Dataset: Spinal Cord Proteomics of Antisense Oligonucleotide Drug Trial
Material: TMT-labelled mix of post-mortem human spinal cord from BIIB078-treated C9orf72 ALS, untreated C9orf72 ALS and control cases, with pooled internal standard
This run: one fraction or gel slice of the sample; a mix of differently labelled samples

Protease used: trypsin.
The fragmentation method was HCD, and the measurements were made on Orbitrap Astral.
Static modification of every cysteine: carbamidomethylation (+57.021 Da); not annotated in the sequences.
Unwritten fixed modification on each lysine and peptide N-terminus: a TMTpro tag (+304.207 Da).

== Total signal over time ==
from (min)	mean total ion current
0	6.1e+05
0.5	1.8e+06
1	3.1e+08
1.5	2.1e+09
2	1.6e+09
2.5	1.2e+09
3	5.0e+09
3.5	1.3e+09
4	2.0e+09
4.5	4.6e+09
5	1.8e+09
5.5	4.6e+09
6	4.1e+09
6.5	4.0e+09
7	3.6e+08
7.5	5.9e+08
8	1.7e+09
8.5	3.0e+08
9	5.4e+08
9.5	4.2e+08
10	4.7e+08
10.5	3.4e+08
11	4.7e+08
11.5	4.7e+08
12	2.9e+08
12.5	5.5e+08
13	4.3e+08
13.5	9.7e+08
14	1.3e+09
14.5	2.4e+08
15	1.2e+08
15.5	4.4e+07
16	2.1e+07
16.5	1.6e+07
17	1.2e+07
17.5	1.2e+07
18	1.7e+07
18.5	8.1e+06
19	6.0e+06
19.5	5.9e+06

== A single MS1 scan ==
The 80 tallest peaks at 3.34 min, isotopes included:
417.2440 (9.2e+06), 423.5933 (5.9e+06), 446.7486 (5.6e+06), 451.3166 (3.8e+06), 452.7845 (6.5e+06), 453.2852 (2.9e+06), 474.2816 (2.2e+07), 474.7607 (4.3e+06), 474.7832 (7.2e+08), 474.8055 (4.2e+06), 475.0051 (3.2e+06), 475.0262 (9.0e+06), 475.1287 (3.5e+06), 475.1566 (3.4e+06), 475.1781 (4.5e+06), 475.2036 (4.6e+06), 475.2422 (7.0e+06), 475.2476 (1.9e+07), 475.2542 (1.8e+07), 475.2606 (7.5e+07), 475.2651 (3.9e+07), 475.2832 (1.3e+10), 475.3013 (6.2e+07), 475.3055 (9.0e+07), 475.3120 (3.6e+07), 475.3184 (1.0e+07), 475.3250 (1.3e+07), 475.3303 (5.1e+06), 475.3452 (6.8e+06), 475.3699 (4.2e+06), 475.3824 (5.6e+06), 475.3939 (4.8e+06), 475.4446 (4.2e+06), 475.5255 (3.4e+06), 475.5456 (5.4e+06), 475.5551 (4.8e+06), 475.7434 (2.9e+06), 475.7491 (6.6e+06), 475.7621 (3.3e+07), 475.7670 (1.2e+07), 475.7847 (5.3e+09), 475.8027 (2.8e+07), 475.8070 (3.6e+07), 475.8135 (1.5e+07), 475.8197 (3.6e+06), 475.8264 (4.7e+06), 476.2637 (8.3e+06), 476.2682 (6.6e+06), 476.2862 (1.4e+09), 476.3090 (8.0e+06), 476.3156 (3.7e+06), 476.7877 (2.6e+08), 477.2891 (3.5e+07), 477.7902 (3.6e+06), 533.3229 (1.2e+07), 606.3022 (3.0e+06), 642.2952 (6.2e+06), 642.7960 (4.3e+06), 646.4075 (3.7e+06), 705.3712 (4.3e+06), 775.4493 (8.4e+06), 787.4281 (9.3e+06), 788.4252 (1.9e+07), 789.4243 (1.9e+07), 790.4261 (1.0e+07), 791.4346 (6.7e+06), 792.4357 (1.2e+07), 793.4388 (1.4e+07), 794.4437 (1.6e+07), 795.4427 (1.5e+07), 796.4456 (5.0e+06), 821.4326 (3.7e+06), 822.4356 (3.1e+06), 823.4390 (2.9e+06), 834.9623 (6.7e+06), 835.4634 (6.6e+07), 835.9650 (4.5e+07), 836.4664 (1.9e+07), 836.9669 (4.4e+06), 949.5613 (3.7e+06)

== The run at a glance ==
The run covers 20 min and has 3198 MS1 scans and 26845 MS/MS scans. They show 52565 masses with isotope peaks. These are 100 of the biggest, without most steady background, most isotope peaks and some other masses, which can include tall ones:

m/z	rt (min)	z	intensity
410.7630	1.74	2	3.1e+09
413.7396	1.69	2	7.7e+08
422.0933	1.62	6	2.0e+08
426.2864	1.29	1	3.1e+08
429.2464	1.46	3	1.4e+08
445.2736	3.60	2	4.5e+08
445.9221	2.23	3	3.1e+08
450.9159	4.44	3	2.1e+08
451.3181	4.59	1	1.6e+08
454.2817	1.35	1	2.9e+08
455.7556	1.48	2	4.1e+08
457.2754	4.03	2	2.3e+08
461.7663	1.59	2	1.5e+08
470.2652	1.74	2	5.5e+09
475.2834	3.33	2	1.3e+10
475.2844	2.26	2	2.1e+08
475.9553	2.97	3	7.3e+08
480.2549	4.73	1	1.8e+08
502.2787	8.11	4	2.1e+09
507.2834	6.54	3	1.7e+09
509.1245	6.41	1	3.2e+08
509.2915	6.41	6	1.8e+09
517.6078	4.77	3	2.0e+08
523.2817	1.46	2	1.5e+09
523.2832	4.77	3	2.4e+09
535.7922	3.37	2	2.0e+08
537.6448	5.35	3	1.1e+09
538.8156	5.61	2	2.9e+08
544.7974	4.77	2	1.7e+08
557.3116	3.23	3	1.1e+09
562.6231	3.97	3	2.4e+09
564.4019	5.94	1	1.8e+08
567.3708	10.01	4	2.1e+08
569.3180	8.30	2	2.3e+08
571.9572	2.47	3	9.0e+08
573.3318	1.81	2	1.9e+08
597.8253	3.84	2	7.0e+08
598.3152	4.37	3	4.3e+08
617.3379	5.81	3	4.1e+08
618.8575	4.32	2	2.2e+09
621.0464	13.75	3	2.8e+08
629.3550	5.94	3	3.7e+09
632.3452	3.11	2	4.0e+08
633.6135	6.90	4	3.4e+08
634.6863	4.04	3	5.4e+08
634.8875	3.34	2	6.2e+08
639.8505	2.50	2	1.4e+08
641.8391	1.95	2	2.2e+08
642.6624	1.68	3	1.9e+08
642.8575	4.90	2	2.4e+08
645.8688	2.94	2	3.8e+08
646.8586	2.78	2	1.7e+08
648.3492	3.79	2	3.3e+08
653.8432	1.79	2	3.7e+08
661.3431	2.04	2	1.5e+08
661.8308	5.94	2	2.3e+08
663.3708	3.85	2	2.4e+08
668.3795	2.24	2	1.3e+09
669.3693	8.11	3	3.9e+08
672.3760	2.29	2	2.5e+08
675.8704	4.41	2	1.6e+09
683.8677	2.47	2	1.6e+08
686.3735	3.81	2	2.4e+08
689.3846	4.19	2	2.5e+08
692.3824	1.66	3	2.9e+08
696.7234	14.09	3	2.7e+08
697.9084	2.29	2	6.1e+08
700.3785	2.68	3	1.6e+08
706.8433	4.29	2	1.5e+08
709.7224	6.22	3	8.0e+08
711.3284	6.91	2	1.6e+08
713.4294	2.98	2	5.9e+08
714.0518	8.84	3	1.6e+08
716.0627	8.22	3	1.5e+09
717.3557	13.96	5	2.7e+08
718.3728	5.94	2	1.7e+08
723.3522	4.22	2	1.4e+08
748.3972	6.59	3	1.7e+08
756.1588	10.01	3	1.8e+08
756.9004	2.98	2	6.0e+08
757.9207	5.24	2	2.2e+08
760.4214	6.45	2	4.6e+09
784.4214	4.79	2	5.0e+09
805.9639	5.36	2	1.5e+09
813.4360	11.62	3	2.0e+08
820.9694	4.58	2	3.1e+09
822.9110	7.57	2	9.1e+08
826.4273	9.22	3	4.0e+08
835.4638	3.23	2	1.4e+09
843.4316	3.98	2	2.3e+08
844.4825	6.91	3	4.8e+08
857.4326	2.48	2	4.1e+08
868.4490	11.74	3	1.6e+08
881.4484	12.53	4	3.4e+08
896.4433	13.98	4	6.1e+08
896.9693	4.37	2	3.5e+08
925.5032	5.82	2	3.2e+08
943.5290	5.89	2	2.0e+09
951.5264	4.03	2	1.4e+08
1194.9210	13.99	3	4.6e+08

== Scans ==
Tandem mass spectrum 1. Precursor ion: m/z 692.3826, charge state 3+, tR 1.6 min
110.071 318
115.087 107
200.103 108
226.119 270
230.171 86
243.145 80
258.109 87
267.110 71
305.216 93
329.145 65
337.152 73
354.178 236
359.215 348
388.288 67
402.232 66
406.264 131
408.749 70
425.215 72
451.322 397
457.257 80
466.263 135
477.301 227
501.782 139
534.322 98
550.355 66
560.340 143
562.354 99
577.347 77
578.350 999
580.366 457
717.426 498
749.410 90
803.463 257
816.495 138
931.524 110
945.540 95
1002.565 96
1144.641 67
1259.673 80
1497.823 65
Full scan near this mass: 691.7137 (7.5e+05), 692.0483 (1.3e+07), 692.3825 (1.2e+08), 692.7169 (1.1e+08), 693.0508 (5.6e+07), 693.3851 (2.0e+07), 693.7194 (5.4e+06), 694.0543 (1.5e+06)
Candidate peptides:
  TATPQQAQEVHEK 0.99
From: Triosephosphate isomerase (TPI1, P60174)
Assigned peaks: 110.071 is imm(H), 200.103 is internal QA, 226.119 is internal PQ, 258.109 is internal QE, 267.110 is internal HE, 305.216 is tag ion, 329.145 is internal AQE, 354.178 is internal PQQ, 359.215 is y(3)++, 406.264 is b(1), 408.749 is y(4)++, 425.215 is internal PQQA, 451.322 is y(1), 477.301 is b(2), 550.355 is a(3), 560.340 is b(3)-H2O, 562.354 is y(2)-H2O, 578.350 is b(3), 580.366 is y(2), 717.426 is y(3), 749.410 is y(10)++, 803.463 is b(5), 816.495 is y(4), 931.524 is b(6), 945.540 is y(5), 1002.565 is b(7), 1144.641 is y(7), 1259.673 is b(9), 1497.823 is y(10)

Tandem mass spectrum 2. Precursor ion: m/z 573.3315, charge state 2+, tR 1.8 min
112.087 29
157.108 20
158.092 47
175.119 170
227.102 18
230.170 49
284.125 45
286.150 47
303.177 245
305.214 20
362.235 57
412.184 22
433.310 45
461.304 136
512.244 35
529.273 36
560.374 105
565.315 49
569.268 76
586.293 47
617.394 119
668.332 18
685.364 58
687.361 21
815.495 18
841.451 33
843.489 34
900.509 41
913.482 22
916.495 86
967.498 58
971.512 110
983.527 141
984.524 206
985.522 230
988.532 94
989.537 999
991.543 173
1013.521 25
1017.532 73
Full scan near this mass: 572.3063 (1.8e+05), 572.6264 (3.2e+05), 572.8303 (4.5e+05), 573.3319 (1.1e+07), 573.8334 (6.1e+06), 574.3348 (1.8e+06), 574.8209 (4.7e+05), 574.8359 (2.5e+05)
Candidate peptides:
  GVVGPQ[Deamidated]GAR 0.98
From: Collagen alpha-2(I) chain (COL1A2, P08123)
Assigned peaks: 112.087 is imm(R-NH3), 157.108 is y(1)-H2O, 158.092 is y(1)-NH3, 175.119 is y(1), 284.125 is internal GPQ[Deamidated], 286.150 is y(3)-NH3, 303.177 is y(3), 305.214 is tag ion, 362.235 is b(1), 433.310 is a(2), 461.304 is b(2), 512.244 is y(5)-NH3, 529.273 is y(5), 560.374 is b(3), 569.268 is y(6)-NH3, 586.293 is y(6), 617.394 is b(4), 668.332 is y(7)-NH3, 685.364 is y(7), 815.495 is a(6), 843.489 is b(6), 900.509 is b(7)

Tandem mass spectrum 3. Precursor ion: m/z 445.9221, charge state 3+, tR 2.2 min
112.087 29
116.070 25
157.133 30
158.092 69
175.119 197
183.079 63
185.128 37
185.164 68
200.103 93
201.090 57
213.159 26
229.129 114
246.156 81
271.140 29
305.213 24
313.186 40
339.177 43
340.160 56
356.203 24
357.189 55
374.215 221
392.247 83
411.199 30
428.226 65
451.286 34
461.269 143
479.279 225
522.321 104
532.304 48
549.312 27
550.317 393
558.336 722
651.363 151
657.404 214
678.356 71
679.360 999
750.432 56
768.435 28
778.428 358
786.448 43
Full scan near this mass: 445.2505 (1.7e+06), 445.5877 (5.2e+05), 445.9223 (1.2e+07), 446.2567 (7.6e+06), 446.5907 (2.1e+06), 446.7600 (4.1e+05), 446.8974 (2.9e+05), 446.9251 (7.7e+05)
Candidate peptides:
  SSAEVIAQAR 0.99
From: Dihydropyrimidinase-related protein 2 (DPYSL2, Q16555)
Assigned peaks: 112.087 is imm(R-NH3), 157.133 is internal IA-CO, 158.092 is y(1)-NH3, 175.119 is y(1), 185.128 is internal IA, 185.164 is internal VI-CO, 200.103 is internal AQ, 213.159 is internal VI, 229.129 is y(2)-NH3, 246.156 is y(2), 271.140 is internal AQA, 305.213 is tag ion, 313.186 is internal IAQ, 356.203 is y(3)-H2O, 357.189 is y(3)-NH3, 374.215 is y(3), 392.247 is b(1), 428.226 is y(4)-NH3, 451.286 is a(2), 461.269 is b(2)-H2O, 479.279 is b(2), 522.321 is a(3), 532.304 is b(3)-H2O, 550.317 is b(3), 558.336 is y(5), 651.363 is a(4), 657.404 is y(6), 679.360 is b(4), 750.432 is a(5), 768.435 is y(7)-H2O, 778.428 is b(5), 786.448 is y(7)

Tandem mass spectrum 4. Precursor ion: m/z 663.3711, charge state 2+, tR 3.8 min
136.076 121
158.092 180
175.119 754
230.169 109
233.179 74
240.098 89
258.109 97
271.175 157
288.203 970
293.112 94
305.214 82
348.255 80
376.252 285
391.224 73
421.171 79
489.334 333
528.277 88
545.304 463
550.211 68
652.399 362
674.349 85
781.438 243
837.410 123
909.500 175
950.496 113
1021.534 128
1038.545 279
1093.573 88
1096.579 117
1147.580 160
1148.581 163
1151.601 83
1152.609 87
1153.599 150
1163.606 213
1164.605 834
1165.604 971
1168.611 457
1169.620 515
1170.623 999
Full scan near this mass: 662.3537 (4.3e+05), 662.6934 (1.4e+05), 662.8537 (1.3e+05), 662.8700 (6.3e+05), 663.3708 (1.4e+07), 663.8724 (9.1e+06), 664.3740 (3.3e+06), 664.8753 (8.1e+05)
Candidate peptides:
  ALYEQEIR 0.99
From: Neurofilament light polypeptide (NEFL, P07196)
Assigned peaks: 136.076 is imm(Y), 158.092 is y(1)-NH3, 175.119 is y(1), 240.098 is internal EQ-H2O, 258.109 is internal EQ, 271.175 is y(2)-NH3, 288.203 is y(2), 293.112 is internal YE, 305.214 is tag ion, 348.255 is a(1), 376.252 is b(1), 421.171 is internal YEQ, 489.334 is b(2), 528.277 is y(4)-NH3, 545.304 is y(4), 550.211 is internal YEQE, 652.399 is b(3), 674.349 is y(5), 781.438 is b(4), 837.410 is y(6), 909.500 is b(5), 950.496 is y(7), 1038.545 is b(6)

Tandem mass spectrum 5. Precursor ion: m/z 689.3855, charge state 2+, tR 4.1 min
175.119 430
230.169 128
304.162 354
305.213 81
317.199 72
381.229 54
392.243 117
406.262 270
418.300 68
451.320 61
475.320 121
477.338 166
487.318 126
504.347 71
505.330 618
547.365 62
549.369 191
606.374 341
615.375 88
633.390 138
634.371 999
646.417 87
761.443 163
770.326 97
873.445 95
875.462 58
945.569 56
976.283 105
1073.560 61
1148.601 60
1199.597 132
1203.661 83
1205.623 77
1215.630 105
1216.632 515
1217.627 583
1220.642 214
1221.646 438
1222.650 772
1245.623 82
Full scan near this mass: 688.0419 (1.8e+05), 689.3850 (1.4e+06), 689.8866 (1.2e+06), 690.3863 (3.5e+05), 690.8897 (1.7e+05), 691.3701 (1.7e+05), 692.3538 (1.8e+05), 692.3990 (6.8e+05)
Candidate peptides:
  SLQQLAEER 0.99
From: Spectrin alpha chain, non-erythrocytic 1 (SPTAN1, Q13813)
Assigned peaks: 175.119 is y(1), 304.162 is y(2), 305.213 is tag ion, 392.243 is b(1), 477.338 is a(2), 487.318 is b(2)-H2O, 505.330 is b(2), 615.375 is b(3)-H2O, 633.390 is b(3), 761.443 is b(4), 873.445 is y(7), 945.569 is b(6), 1203.661 is b(8)

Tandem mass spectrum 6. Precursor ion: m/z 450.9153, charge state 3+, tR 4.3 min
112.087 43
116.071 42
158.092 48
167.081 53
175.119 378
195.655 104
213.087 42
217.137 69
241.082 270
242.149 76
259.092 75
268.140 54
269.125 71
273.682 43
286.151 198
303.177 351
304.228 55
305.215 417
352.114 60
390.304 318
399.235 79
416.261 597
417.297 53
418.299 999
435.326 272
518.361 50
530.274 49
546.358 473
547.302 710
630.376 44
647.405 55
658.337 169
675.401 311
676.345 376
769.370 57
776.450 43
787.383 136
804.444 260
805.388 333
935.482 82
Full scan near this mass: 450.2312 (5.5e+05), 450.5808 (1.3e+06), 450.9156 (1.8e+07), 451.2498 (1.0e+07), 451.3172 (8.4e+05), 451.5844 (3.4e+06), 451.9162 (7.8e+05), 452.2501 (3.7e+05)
Candidate peptides:
  LQEEMLQR 0.99
From: Vimentin (VIM, P08670)
Assigned peaks: 112.087 is imm(R-NH3), 158.092 is y(1)-NH3, 175.119 is y(1), 241.082 is internal EE-H2O, 242.149 is internal LQ, 259.092 is internal EE, 286.151 is y(2)-NH3, 303.177 is y(2), 305.215 is tag ion, 390.304 is a(1), 399.235 is y(3)-NH3, 416.261 is y(3), 418.299 is b(1), 518.361 is a(2), 530.274 is y(4)-NH3, 546.358 is b(2), 547.302 is y(4), 647.405 is a(3), 658.337 is y(5)-H2O, 675.401 is b(3), 676.345 is y(5), 776.450 is a(4), 787.383 is y(6)-H2O, 804.444 is b(4), 805.388 is y(6), 935.482 is b(5)

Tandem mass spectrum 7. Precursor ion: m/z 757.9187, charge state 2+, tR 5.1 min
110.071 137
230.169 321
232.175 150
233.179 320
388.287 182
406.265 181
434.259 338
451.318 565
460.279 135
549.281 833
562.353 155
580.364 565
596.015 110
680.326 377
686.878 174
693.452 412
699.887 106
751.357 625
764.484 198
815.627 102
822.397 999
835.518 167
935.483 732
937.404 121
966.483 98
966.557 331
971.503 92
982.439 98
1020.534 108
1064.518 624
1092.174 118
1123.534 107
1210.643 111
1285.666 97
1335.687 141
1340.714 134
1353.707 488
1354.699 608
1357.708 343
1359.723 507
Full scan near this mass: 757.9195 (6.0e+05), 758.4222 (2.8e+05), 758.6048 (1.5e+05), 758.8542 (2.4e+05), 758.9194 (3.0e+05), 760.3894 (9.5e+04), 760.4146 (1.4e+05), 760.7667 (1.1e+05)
Candidate peptides:
  EDMAALEK 0.99
From: Tubulin alpha-1A chain (TUBA1A, Q71U36) (or a close relative)
Assigned peaks: 406.265 is a(1), 434.259 is b(1), 451.318 is y(1), 549.281 is b(2), 562.353 is y(2)-H2O, 580.364 is y(2), 680.326 is b(3), 693.452 is y(3), 751.357 is b(4), 764.484 is y(4), 822.397 is b(5), 835.518 is y(5), 935.483 is b(6), 966.557 is y(6), 1064.518 is b(7)

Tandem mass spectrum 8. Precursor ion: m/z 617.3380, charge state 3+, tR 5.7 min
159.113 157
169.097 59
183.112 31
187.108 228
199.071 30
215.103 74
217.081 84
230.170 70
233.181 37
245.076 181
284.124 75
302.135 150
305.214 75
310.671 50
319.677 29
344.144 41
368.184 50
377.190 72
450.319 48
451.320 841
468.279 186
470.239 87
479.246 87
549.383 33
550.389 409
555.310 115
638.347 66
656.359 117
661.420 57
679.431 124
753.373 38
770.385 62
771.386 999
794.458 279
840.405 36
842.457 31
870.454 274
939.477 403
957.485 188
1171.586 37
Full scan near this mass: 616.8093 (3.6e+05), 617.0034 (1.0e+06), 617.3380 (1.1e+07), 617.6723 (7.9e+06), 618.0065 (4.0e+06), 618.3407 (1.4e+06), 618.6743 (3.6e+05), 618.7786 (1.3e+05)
Candidate peptides:
  YSTDVSVDEVK 0.99
From: Glutamate dehydrogenase 1, mitochondrial (GLUD1, P00367) (or a close relative)
Assigned peaks: 159.113 is internal VS-CO, 169.097 is internal VS-H2O, 187.108 is internal VS, 199.071 is internal TD-H2O, 215.103 is internal DV, 217.081 is internal TD, 245.076 is internal DE, 284.124 is internal DVS-H2O, 302.135 is internal DVS, 305.214 is tag ion, 344.144 is internal VDE, 451.320 is y(1), 468.279 is b(1), 550.389 is y(2), 555.310 is b(2), 638.347 is b(3)-H2O, 656.359 is b(3), 661.420 is y(3)-H2O, 679.431 is y(3), 753.373 is b(4)-H2O, 771.386 is b(4), 794.458 is y(4), 842.457 is a(5), 870.454 is b(5), 939.477 is b(6)-H2O, 957.485 is b(6), 1171.586 is b(8)

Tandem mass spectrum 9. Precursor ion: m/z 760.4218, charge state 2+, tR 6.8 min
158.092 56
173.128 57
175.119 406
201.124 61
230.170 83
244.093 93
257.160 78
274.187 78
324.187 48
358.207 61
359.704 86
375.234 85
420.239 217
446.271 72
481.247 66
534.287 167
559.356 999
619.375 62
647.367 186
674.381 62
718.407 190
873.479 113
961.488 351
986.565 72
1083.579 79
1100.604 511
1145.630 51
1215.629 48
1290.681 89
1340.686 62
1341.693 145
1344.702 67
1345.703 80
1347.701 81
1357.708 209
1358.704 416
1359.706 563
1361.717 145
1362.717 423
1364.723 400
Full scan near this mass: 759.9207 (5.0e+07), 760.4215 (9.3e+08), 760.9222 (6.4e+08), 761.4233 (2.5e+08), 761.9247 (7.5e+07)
Candidate peptides:
  DNLAQDLATVR 0.99
From: Glial fibrillary acidic protein (GFAP, P14136)
Assigned peaks: 158.092 is y(1)-NH3, 173.128 is internal TV-CO, 175.119 is y(1), 201.124 is internal TV, 244.093 is internal QD, 257.160 is y(2)-NH3, 274.187 is y(2), 358.207 is y(3)-NH3, 375.234 is y(3), 420.239 is b(1), 446.271 is y(4), 534.287 is b(2), 559.356 is y(5), 619.375 is a(3), 647.367 is b(3), 674.381 is y(6), 718.407 is b(4), 873.479 is y(8), 961.488 is b(6), 986.565 is y(9), 1083.579 is y(10)-NH3, 1100.604 is y(10)

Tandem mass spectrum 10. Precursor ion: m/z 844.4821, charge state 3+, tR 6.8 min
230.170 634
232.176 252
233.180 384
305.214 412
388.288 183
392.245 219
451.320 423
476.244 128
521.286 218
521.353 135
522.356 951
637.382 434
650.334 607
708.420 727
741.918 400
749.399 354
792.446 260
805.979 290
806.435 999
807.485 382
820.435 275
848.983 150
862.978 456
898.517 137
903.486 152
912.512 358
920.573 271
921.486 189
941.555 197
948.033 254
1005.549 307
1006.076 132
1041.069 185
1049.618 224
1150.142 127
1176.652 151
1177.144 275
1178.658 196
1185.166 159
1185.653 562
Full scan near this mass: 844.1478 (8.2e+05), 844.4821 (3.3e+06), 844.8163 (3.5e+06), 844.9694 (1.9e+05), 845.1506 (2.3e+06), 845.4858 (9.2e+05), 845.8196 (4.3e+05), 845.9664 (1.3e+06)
Candidate peptides:
  SEEVATKEELVADAK 0.99
From: Neurofilament medium polypeptide (NEFM, P07197)
Assigned peaks: 305.214 is tag ion, 392.245 is b(1), 451.320 is y(1), 521.286 is b(2), 522.356 is y(2), 637.382 is y(3), 650.334 is b(3), 708.420 is y(4), 741.918 is b(8)++, 749.399 is b(4), 792.446 is a(5), 805.979 is y(9)++, 806.435 is b(9)++, 807.485 is y(5), 820.435 is b(5), 862.978 is b(10)++, 903.486 is b(6)-H2O, 912.512 is b(11)++, 920.573 is y(6), 921.486 is b(6), 941.555 is y(12)++, 948.033 is b(12)++, 1005.549 is b(13)++, 1006.076 is y(13)++, 1041.069 is b(14)++, 1049.618 is y(7), 1178.658 is y(8)

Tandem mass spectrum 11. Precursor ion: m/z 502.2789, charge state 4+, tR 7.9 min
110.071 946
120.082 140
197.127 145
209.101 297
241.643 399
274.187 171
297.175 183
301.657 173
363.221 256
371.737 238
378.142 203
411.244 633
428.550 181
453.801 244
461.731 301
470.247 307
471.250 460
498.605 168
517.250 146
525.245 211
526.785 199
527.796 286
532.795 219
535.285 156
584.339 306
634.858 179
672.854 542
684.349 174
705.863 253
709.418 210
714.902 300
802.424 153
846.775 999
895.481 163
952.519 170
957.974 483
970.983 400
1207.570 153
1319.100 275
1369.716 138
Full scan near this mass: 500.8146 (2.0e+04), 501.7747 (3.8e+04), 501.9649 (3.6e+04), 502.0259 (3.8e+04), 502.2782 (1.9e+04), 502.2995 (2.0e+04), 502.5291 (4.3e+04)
Candidate peptides:
  LEQEHLLEDIAHVR 0.90
From: Neurofilament heavy polypeptide (NEFH, P12036)
Assigned peaks: 110.071 is imm(H), 241.643 is y(4)++, 274.187 is y(2), 411.244 is y(3), 471.250 is b(5)++, 527.796 is b(6)++, 584.339 is b(7)++, 952.519 is y(8)

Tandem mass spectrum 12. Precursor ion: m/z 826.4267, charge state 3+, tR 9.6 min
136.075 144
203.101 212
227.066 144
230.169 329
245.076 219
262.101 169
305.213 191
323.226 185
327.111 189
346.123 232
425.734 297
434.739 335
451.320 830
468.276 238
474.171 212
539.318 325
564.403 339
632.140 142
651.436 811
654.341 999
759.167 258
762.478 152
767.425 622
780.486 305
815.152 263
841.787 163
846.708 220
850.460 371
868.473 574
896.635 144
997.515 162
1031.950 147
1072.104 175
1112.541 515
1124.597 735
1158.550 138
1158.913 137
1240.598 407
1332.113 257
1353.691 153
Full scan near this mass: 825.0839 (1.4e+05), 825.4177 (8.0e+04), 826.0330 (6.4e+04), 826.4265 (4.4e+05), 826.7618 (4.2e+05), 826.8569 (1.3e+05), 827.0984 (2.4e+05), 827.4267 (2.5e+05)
Candidate peptides:
  YADLTEDQLPSCESLK 0.99
From: Phosphoglycerate mutase 1 (PGAM1, P18669)
Assigned peaks: 136.075 is imm(Y), 227.066 is internal ED-H2O, 245.076 is internal ED, 305.213 is tag ion, 346.123 is internal TED, 451.320 is y(1), 468.276 is b(1), 539.318 is b(2), 564.403 is y(2), 651.436 is y(3), 654.341 is b(3), 767.425 is b(4), 850.460 is b(5)-H2O, 868.473 is b(5), 997.515 is b(6), 1112.541 is b(7), 1124.597 is y(7), 1240.598 is b(8), 1353.691 is b(9)

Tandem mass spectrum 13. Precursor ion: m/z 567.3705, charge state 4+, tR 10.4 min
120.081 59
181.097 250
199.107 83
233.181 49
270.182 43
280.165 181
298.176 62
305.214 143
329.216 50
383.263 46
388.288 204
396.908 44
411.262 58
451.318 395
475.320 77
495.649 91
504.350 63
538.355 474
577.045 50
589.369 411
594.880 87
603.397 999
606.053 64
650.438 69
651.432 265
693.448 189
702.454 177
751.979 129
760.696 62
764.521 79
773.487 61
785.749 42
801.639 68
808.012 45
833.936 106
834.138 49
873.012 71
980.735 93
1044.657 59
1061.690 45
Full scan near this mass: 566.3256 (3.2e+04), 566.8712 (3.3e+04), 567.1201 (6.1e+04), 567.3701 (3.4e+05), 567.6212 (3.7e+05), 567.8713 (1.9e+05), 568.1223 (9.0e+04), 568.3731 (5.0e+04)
Candidate peptides:
  LGNLAKPTVIISK 0.99
From: Myelin P2 protein (PMP2, P02689)
Assigned peaks: 181.097 is internal PT-H2O, 199.107 is internal PT, 280.165 is internal PTV-H2O, 298.176 is internal PTV, 305.214 is tag ion, 411.262 is internal PTVI, 451.318 is y(1), 475.320 is b(2), 504.350 is internal AK, 538.355 is y(2), 589.369 is b(3), 594.880 is b(6)-NH3++, 603.397 is b(6)++, 651.432 is y(3), 693.448 is b(8)-H2O++, 702.454 is b(4), 751.979 is b(9)++, 764.521 is y(4), 773.487 is b(5), 1044.657 is y(7)-NH3, 1061.690 is y(7)

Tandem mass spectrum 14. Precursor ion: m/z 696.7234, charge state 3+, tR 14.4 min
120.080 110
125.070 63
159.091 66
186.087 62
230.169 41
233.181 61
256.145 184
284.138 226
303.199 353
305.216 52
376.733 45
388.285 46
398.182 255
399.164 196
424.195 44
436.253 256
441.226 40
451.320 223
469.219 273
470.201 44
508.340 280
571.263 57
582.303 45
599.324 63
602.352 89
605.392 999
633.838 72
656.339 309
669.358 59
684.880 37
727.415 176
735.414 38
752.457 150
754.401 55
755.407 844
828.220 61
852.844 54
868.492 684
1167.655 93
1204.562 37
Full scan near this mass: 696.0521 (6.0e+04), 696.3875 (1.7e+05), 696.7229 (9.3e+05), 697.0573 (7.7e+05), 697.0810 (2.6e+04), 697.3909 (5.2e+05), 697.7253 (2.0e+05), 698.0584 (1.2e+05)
Candidate peptides:
  MYGVLPWNAFPGK 0.99
From: Myelin proteolipid protein (PLP1, P60201)
Assigned peaks: 120.080 is imm(F), 159.091 is imm(W), 186.087 is internal NA, 256.145 is internal PW-CO, 284.138 is internal PW, 303.199 is y(3)++, 305.216 is tag ion, 376.733 is y(4)++, 398.182 is internal PWN, 436.253 is b(1), 451.320 is y(1), 469.219 is internal PWNA, 508.340 is y(2), 599.324 is b(2), 605.392 is y(3), 656.339 is b(3), 727.415 is a(4), 752.457 is y(4), 755.407 is b(4), 868.492 is b(5)

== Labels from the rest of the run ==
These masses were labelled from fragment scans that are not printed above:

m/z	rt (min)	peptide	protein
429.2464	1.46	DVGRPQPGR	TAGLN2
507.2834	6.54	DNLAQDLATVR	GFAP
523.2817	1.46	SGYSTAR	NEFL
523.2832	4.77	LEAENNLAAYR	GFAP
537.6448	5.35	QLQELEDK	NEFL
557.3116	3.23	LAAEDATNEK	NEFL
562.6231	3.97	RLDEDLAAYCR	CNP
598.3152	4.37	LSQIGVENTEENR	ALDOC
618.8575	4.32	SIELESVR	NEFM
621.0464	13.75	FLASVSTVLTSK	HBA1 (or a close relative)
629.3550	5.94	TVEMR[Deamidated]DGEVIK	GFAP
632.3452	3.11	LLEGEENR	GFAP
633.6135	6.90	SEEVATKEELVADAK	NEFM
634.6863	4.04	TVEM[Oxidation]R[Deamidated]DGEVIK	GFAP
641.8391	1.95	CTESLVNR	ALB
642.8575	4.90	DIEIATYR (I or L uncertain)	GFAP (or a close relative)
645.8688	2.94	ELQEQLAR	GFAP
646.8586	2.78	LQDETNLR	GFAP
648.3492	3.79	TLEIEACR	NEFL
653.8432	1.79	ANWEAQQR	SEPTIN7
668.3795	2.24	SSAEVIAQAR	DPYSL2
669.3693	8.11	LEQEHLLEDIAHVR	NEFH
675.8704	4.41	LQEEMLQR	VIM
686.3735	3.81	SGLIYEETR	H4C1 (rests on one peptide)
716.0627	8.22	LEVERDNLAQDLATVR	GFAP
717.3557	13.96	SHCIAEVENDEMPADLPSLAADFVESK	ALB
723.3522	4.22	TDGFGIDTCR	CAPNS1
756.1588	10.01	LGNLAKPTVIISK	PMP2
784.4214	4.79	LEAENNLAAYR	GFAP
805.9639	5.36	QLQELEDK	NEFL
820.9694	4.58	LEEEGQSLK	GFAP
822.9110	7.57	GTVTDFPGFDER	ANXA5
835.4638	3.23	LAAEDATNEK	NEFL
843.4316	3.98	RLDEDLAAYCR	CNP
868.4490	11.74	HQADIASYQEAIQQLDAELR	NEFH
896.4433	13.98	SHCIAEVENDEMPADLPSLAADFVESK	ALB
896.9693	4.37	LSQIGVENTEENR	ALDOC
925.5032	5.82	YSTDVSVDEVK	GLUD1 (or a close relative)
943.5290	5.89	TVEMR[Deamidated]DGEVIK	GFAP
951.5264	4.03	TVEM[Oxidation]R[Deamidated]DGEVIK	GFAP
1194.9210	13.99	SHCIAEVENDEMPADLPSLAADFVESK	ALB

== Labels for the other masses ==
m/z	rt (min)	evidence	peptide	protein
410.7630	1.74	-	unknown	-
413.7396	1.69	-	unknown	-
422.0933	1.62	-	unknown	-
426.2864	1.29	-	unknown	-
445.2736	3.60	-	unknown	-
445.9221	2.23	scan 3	SSAEVIAQAR	DPYSL2
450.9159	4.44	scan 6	LQEEMLQR	VIM
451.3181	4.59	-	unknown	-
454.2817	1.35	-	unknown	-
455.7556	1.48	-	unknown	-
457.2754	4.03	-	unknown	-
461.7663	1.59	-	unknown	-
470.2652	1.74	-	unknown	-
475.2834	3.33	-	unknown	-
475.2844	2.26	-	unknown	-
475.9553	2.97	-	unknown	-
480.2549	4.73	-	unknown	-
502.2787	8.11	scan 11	LEQEHLLEDIAHVR	NEFH
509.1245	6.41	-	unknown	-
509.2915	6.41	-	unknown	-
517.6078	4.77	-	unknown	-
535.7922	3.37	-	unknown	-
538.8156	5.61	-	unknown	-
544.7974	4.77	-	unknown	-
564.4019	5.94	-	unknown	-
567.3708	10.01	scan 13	LGNLAKPTVIISK	PMP2
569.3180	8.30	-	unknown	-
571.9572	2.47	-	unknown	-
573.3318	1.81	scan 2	GVVGPQ[Deamidated]GAR	COL1A2
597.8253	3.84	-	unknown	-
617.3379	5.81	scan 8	YSTDVSVDEVK	GLUD1 (or a close relative)
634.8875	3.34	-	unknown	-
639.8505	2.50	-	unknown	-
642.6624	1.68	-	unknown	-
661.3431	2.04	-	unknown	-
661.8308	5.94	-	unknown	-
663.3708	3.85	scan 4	ALYEQEIR	NEFL
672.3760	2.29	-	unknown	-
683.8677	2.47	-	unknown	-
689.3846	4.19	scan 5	SLQQLAEER	SPTAN1
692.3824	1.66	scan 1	TATPQQAQEVHEK	TPI1
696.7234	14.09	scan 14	MYGVLPWNAFPGK	PLP1
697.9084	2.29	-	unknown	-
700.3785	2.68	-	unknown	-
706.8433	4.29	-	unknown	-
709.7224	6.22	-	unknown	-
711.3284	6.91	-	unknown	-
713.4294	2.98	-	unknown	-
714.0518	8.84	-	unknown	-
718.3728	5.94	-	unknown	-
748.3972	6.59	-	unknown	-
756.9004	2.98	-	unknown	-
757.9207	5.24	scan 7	EDMAALEK	TUBA1A (or a close relative)
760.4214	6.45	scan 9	DNLAQDLATVR	GFAP
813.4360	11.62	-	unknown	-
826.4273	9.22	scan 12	YADLTEDQLPSCESLK	PGAM1
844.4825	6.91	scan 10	SEEVATKEELVADAK	NEFM
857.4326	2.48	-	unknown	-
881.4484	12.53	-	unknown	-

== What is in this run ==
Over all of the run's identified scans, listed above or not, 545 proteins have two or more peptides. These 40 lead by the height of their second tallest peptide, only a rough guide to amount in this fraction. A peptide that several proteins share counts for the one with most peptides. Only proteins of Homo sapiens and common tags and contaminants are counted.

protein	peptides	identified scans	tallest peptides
Glial fibrillary acidic protein (GFAP, P14136)	51	173	5.0e+09 4.6e+09 3.7e+09
Neurofilament light polypeptide (NEFL, P07196)	12	33	1.5e+09 1.5e+09 1.4e+09
2',3'-cyclic-nucleotide 3'-phosphodiesterase (CNP, P09543)	14	26	2.4e+09 1.1e+09 1.4e+08
Neurofilament medium polypeptide (NEFM, P07197)	23	37	2.2e+09 4.8e+08 1.7e+07
Albumin (ALB, P02768)	22	46	6.1e+08 2.2e+08 1.4e+08
Neurofilament heavy polypeptide (NEFH, P12036)	14	38	2.1e+09 1.6e+08 2.7e+07
Hemoglobin subunit alpha (HBA1, P69905)	6	23	2.8e+08 1.4e+08 6.2e+07
Spectrin alpha chain, non-erythrocytic 1 (SPTAN1, Q13813)	25	41	2.5e+08 1.2e+08 8.0e+07
Spectrin beta chain, non-erythrocytic 1 (SPTBN1, Q01082)	19	28	1.3e+08 7.8e+07 3.3e+07
Fructose-bisphosphate aldolase C (ALDOC, P09972)	9	13	4.3e+08 7.0e+07 1.3e+07
Clathrin heavy chain 1 (CLTC, Q00610)	11	19	6.9e+07 6.9e+07 1.8e+07
Plectin (PLEC, Q15149)	33	47	1.5e+08 4.5e+07 4.1e+07
Septin-7 (SEPTIN7, Q16181)	7	12	3.7e+08 3.8e+07 7.5e+06
Myelin proteolipid protein (PLP1, P60201)	10	38	2.7e+08 3.7e+07 2.1e+07
Protein S100-B (S100B, P04271)	6	8	4.8e+07 3.6e+07 6.2e+06
Triosephosphate isomerase (TPI1, P60174)	2	3	2.9e+08 3.5e+07
Fructose-bisphosphate aldolase A (ALDOA, P04075)	6	11	1.1e+08 3.3e+07 1.3e+07
Collagen alpha-2(I) chain (COL1A2, P08123)	8	13	1.9e+08 3.2e+07 2.7e+07
Cofilin-1 (CFL1, P23528)	5	7	4.5e+07 3.0e+07 2.0e+07
ATP synthase F(1) complex subunit alpha, mitochondrial (ATP5F1A, P25705)	5	6	4.8e+07 2.7e+07 2.4e+05
Microtubule-associated protein 1B (MAP1B, P46821)	15	18	5.9e+07 2.4e+07 4.7e+06
Annexin A5 (ANXA5, P08758)	4	10	9.1e+08 2.4e+07 1.4e+06
Collagen alpha-1(I) chain (COL1A1, P02452)	9	14	4.0e+07 2.3e+07 4.2e+06
Collagen alpha-1(III) chain (COL3A1, P02461)	4	9	9.2e+07 2.3e+07 4.7e+06
Calreticulin (CALR, P27797)	5	7	5.6e+07 2.2e+07 1.7e+06
Stress-70 protein, mitochondrial (HSPA9, P38646)	8	11	5.6e+07 2.1e+07 5.1e+06
Calmodulin-1 (CALM1, P0DP23)	4	8	1.3e+08 2.1e+07 8.8e+06
Methylcrotonoyl-CoA carboxylase beta chain, mitochondrial (MCCC2, Q9HCC0)	3	5	6.2e+07 2.0e+07 1.5e+05
Moesin (MSN, P26038)	10	15	5.0e+07 1.9e+07 1.6e+07
Myelin P2 protein (PMP2, P02689)	5	16	2.1e+08 1.8e+07 1.1e+07
Aconitate hydratase, mitochondrial (ACO2, Q99798)	4	6	4.9e+07 1.8e+07 8.1e+05
Laminin subunit beta-2 (LAMB2, P55268)	3	5	5.1e+07 1.8e+07 1.0e+06
Protein kinase C alpha type (PRKCA, P17252)	3	4	1.0e+08 1.8e+07 1.3e+05
Tubulin beta-4A chain (TUBB4A, P04350)	14	24	2.3e+07 1.7e+07 1.1e+07
Dihydropyrimidinase-related protein 2 (DPYSL2, Q16555)	9	14	1.3e+09 1.7e+07 1.7e+07
Neuroblast differentiation-associated protein AHNAK (AHNAK, Q09666)	20	27	1.9e+07 1.4e+07 1.1e+07
Actin, cytoplasmic 2 (ACTG1, P63261)	13	18	5.9e+07 1.4e+07 8.6e+06
Myosin-9 (MYH9, P35579)	8	13	2.8e+07 1.4e+07 1.2e+07
Alpha-enolase (ENO1, P06733)	6	9	3.6e+08 1.4e+07 4.6e+06
Filamin-A (FLNA, P21333)	5	6	2.2e+07 1.4e+07 7.8e+06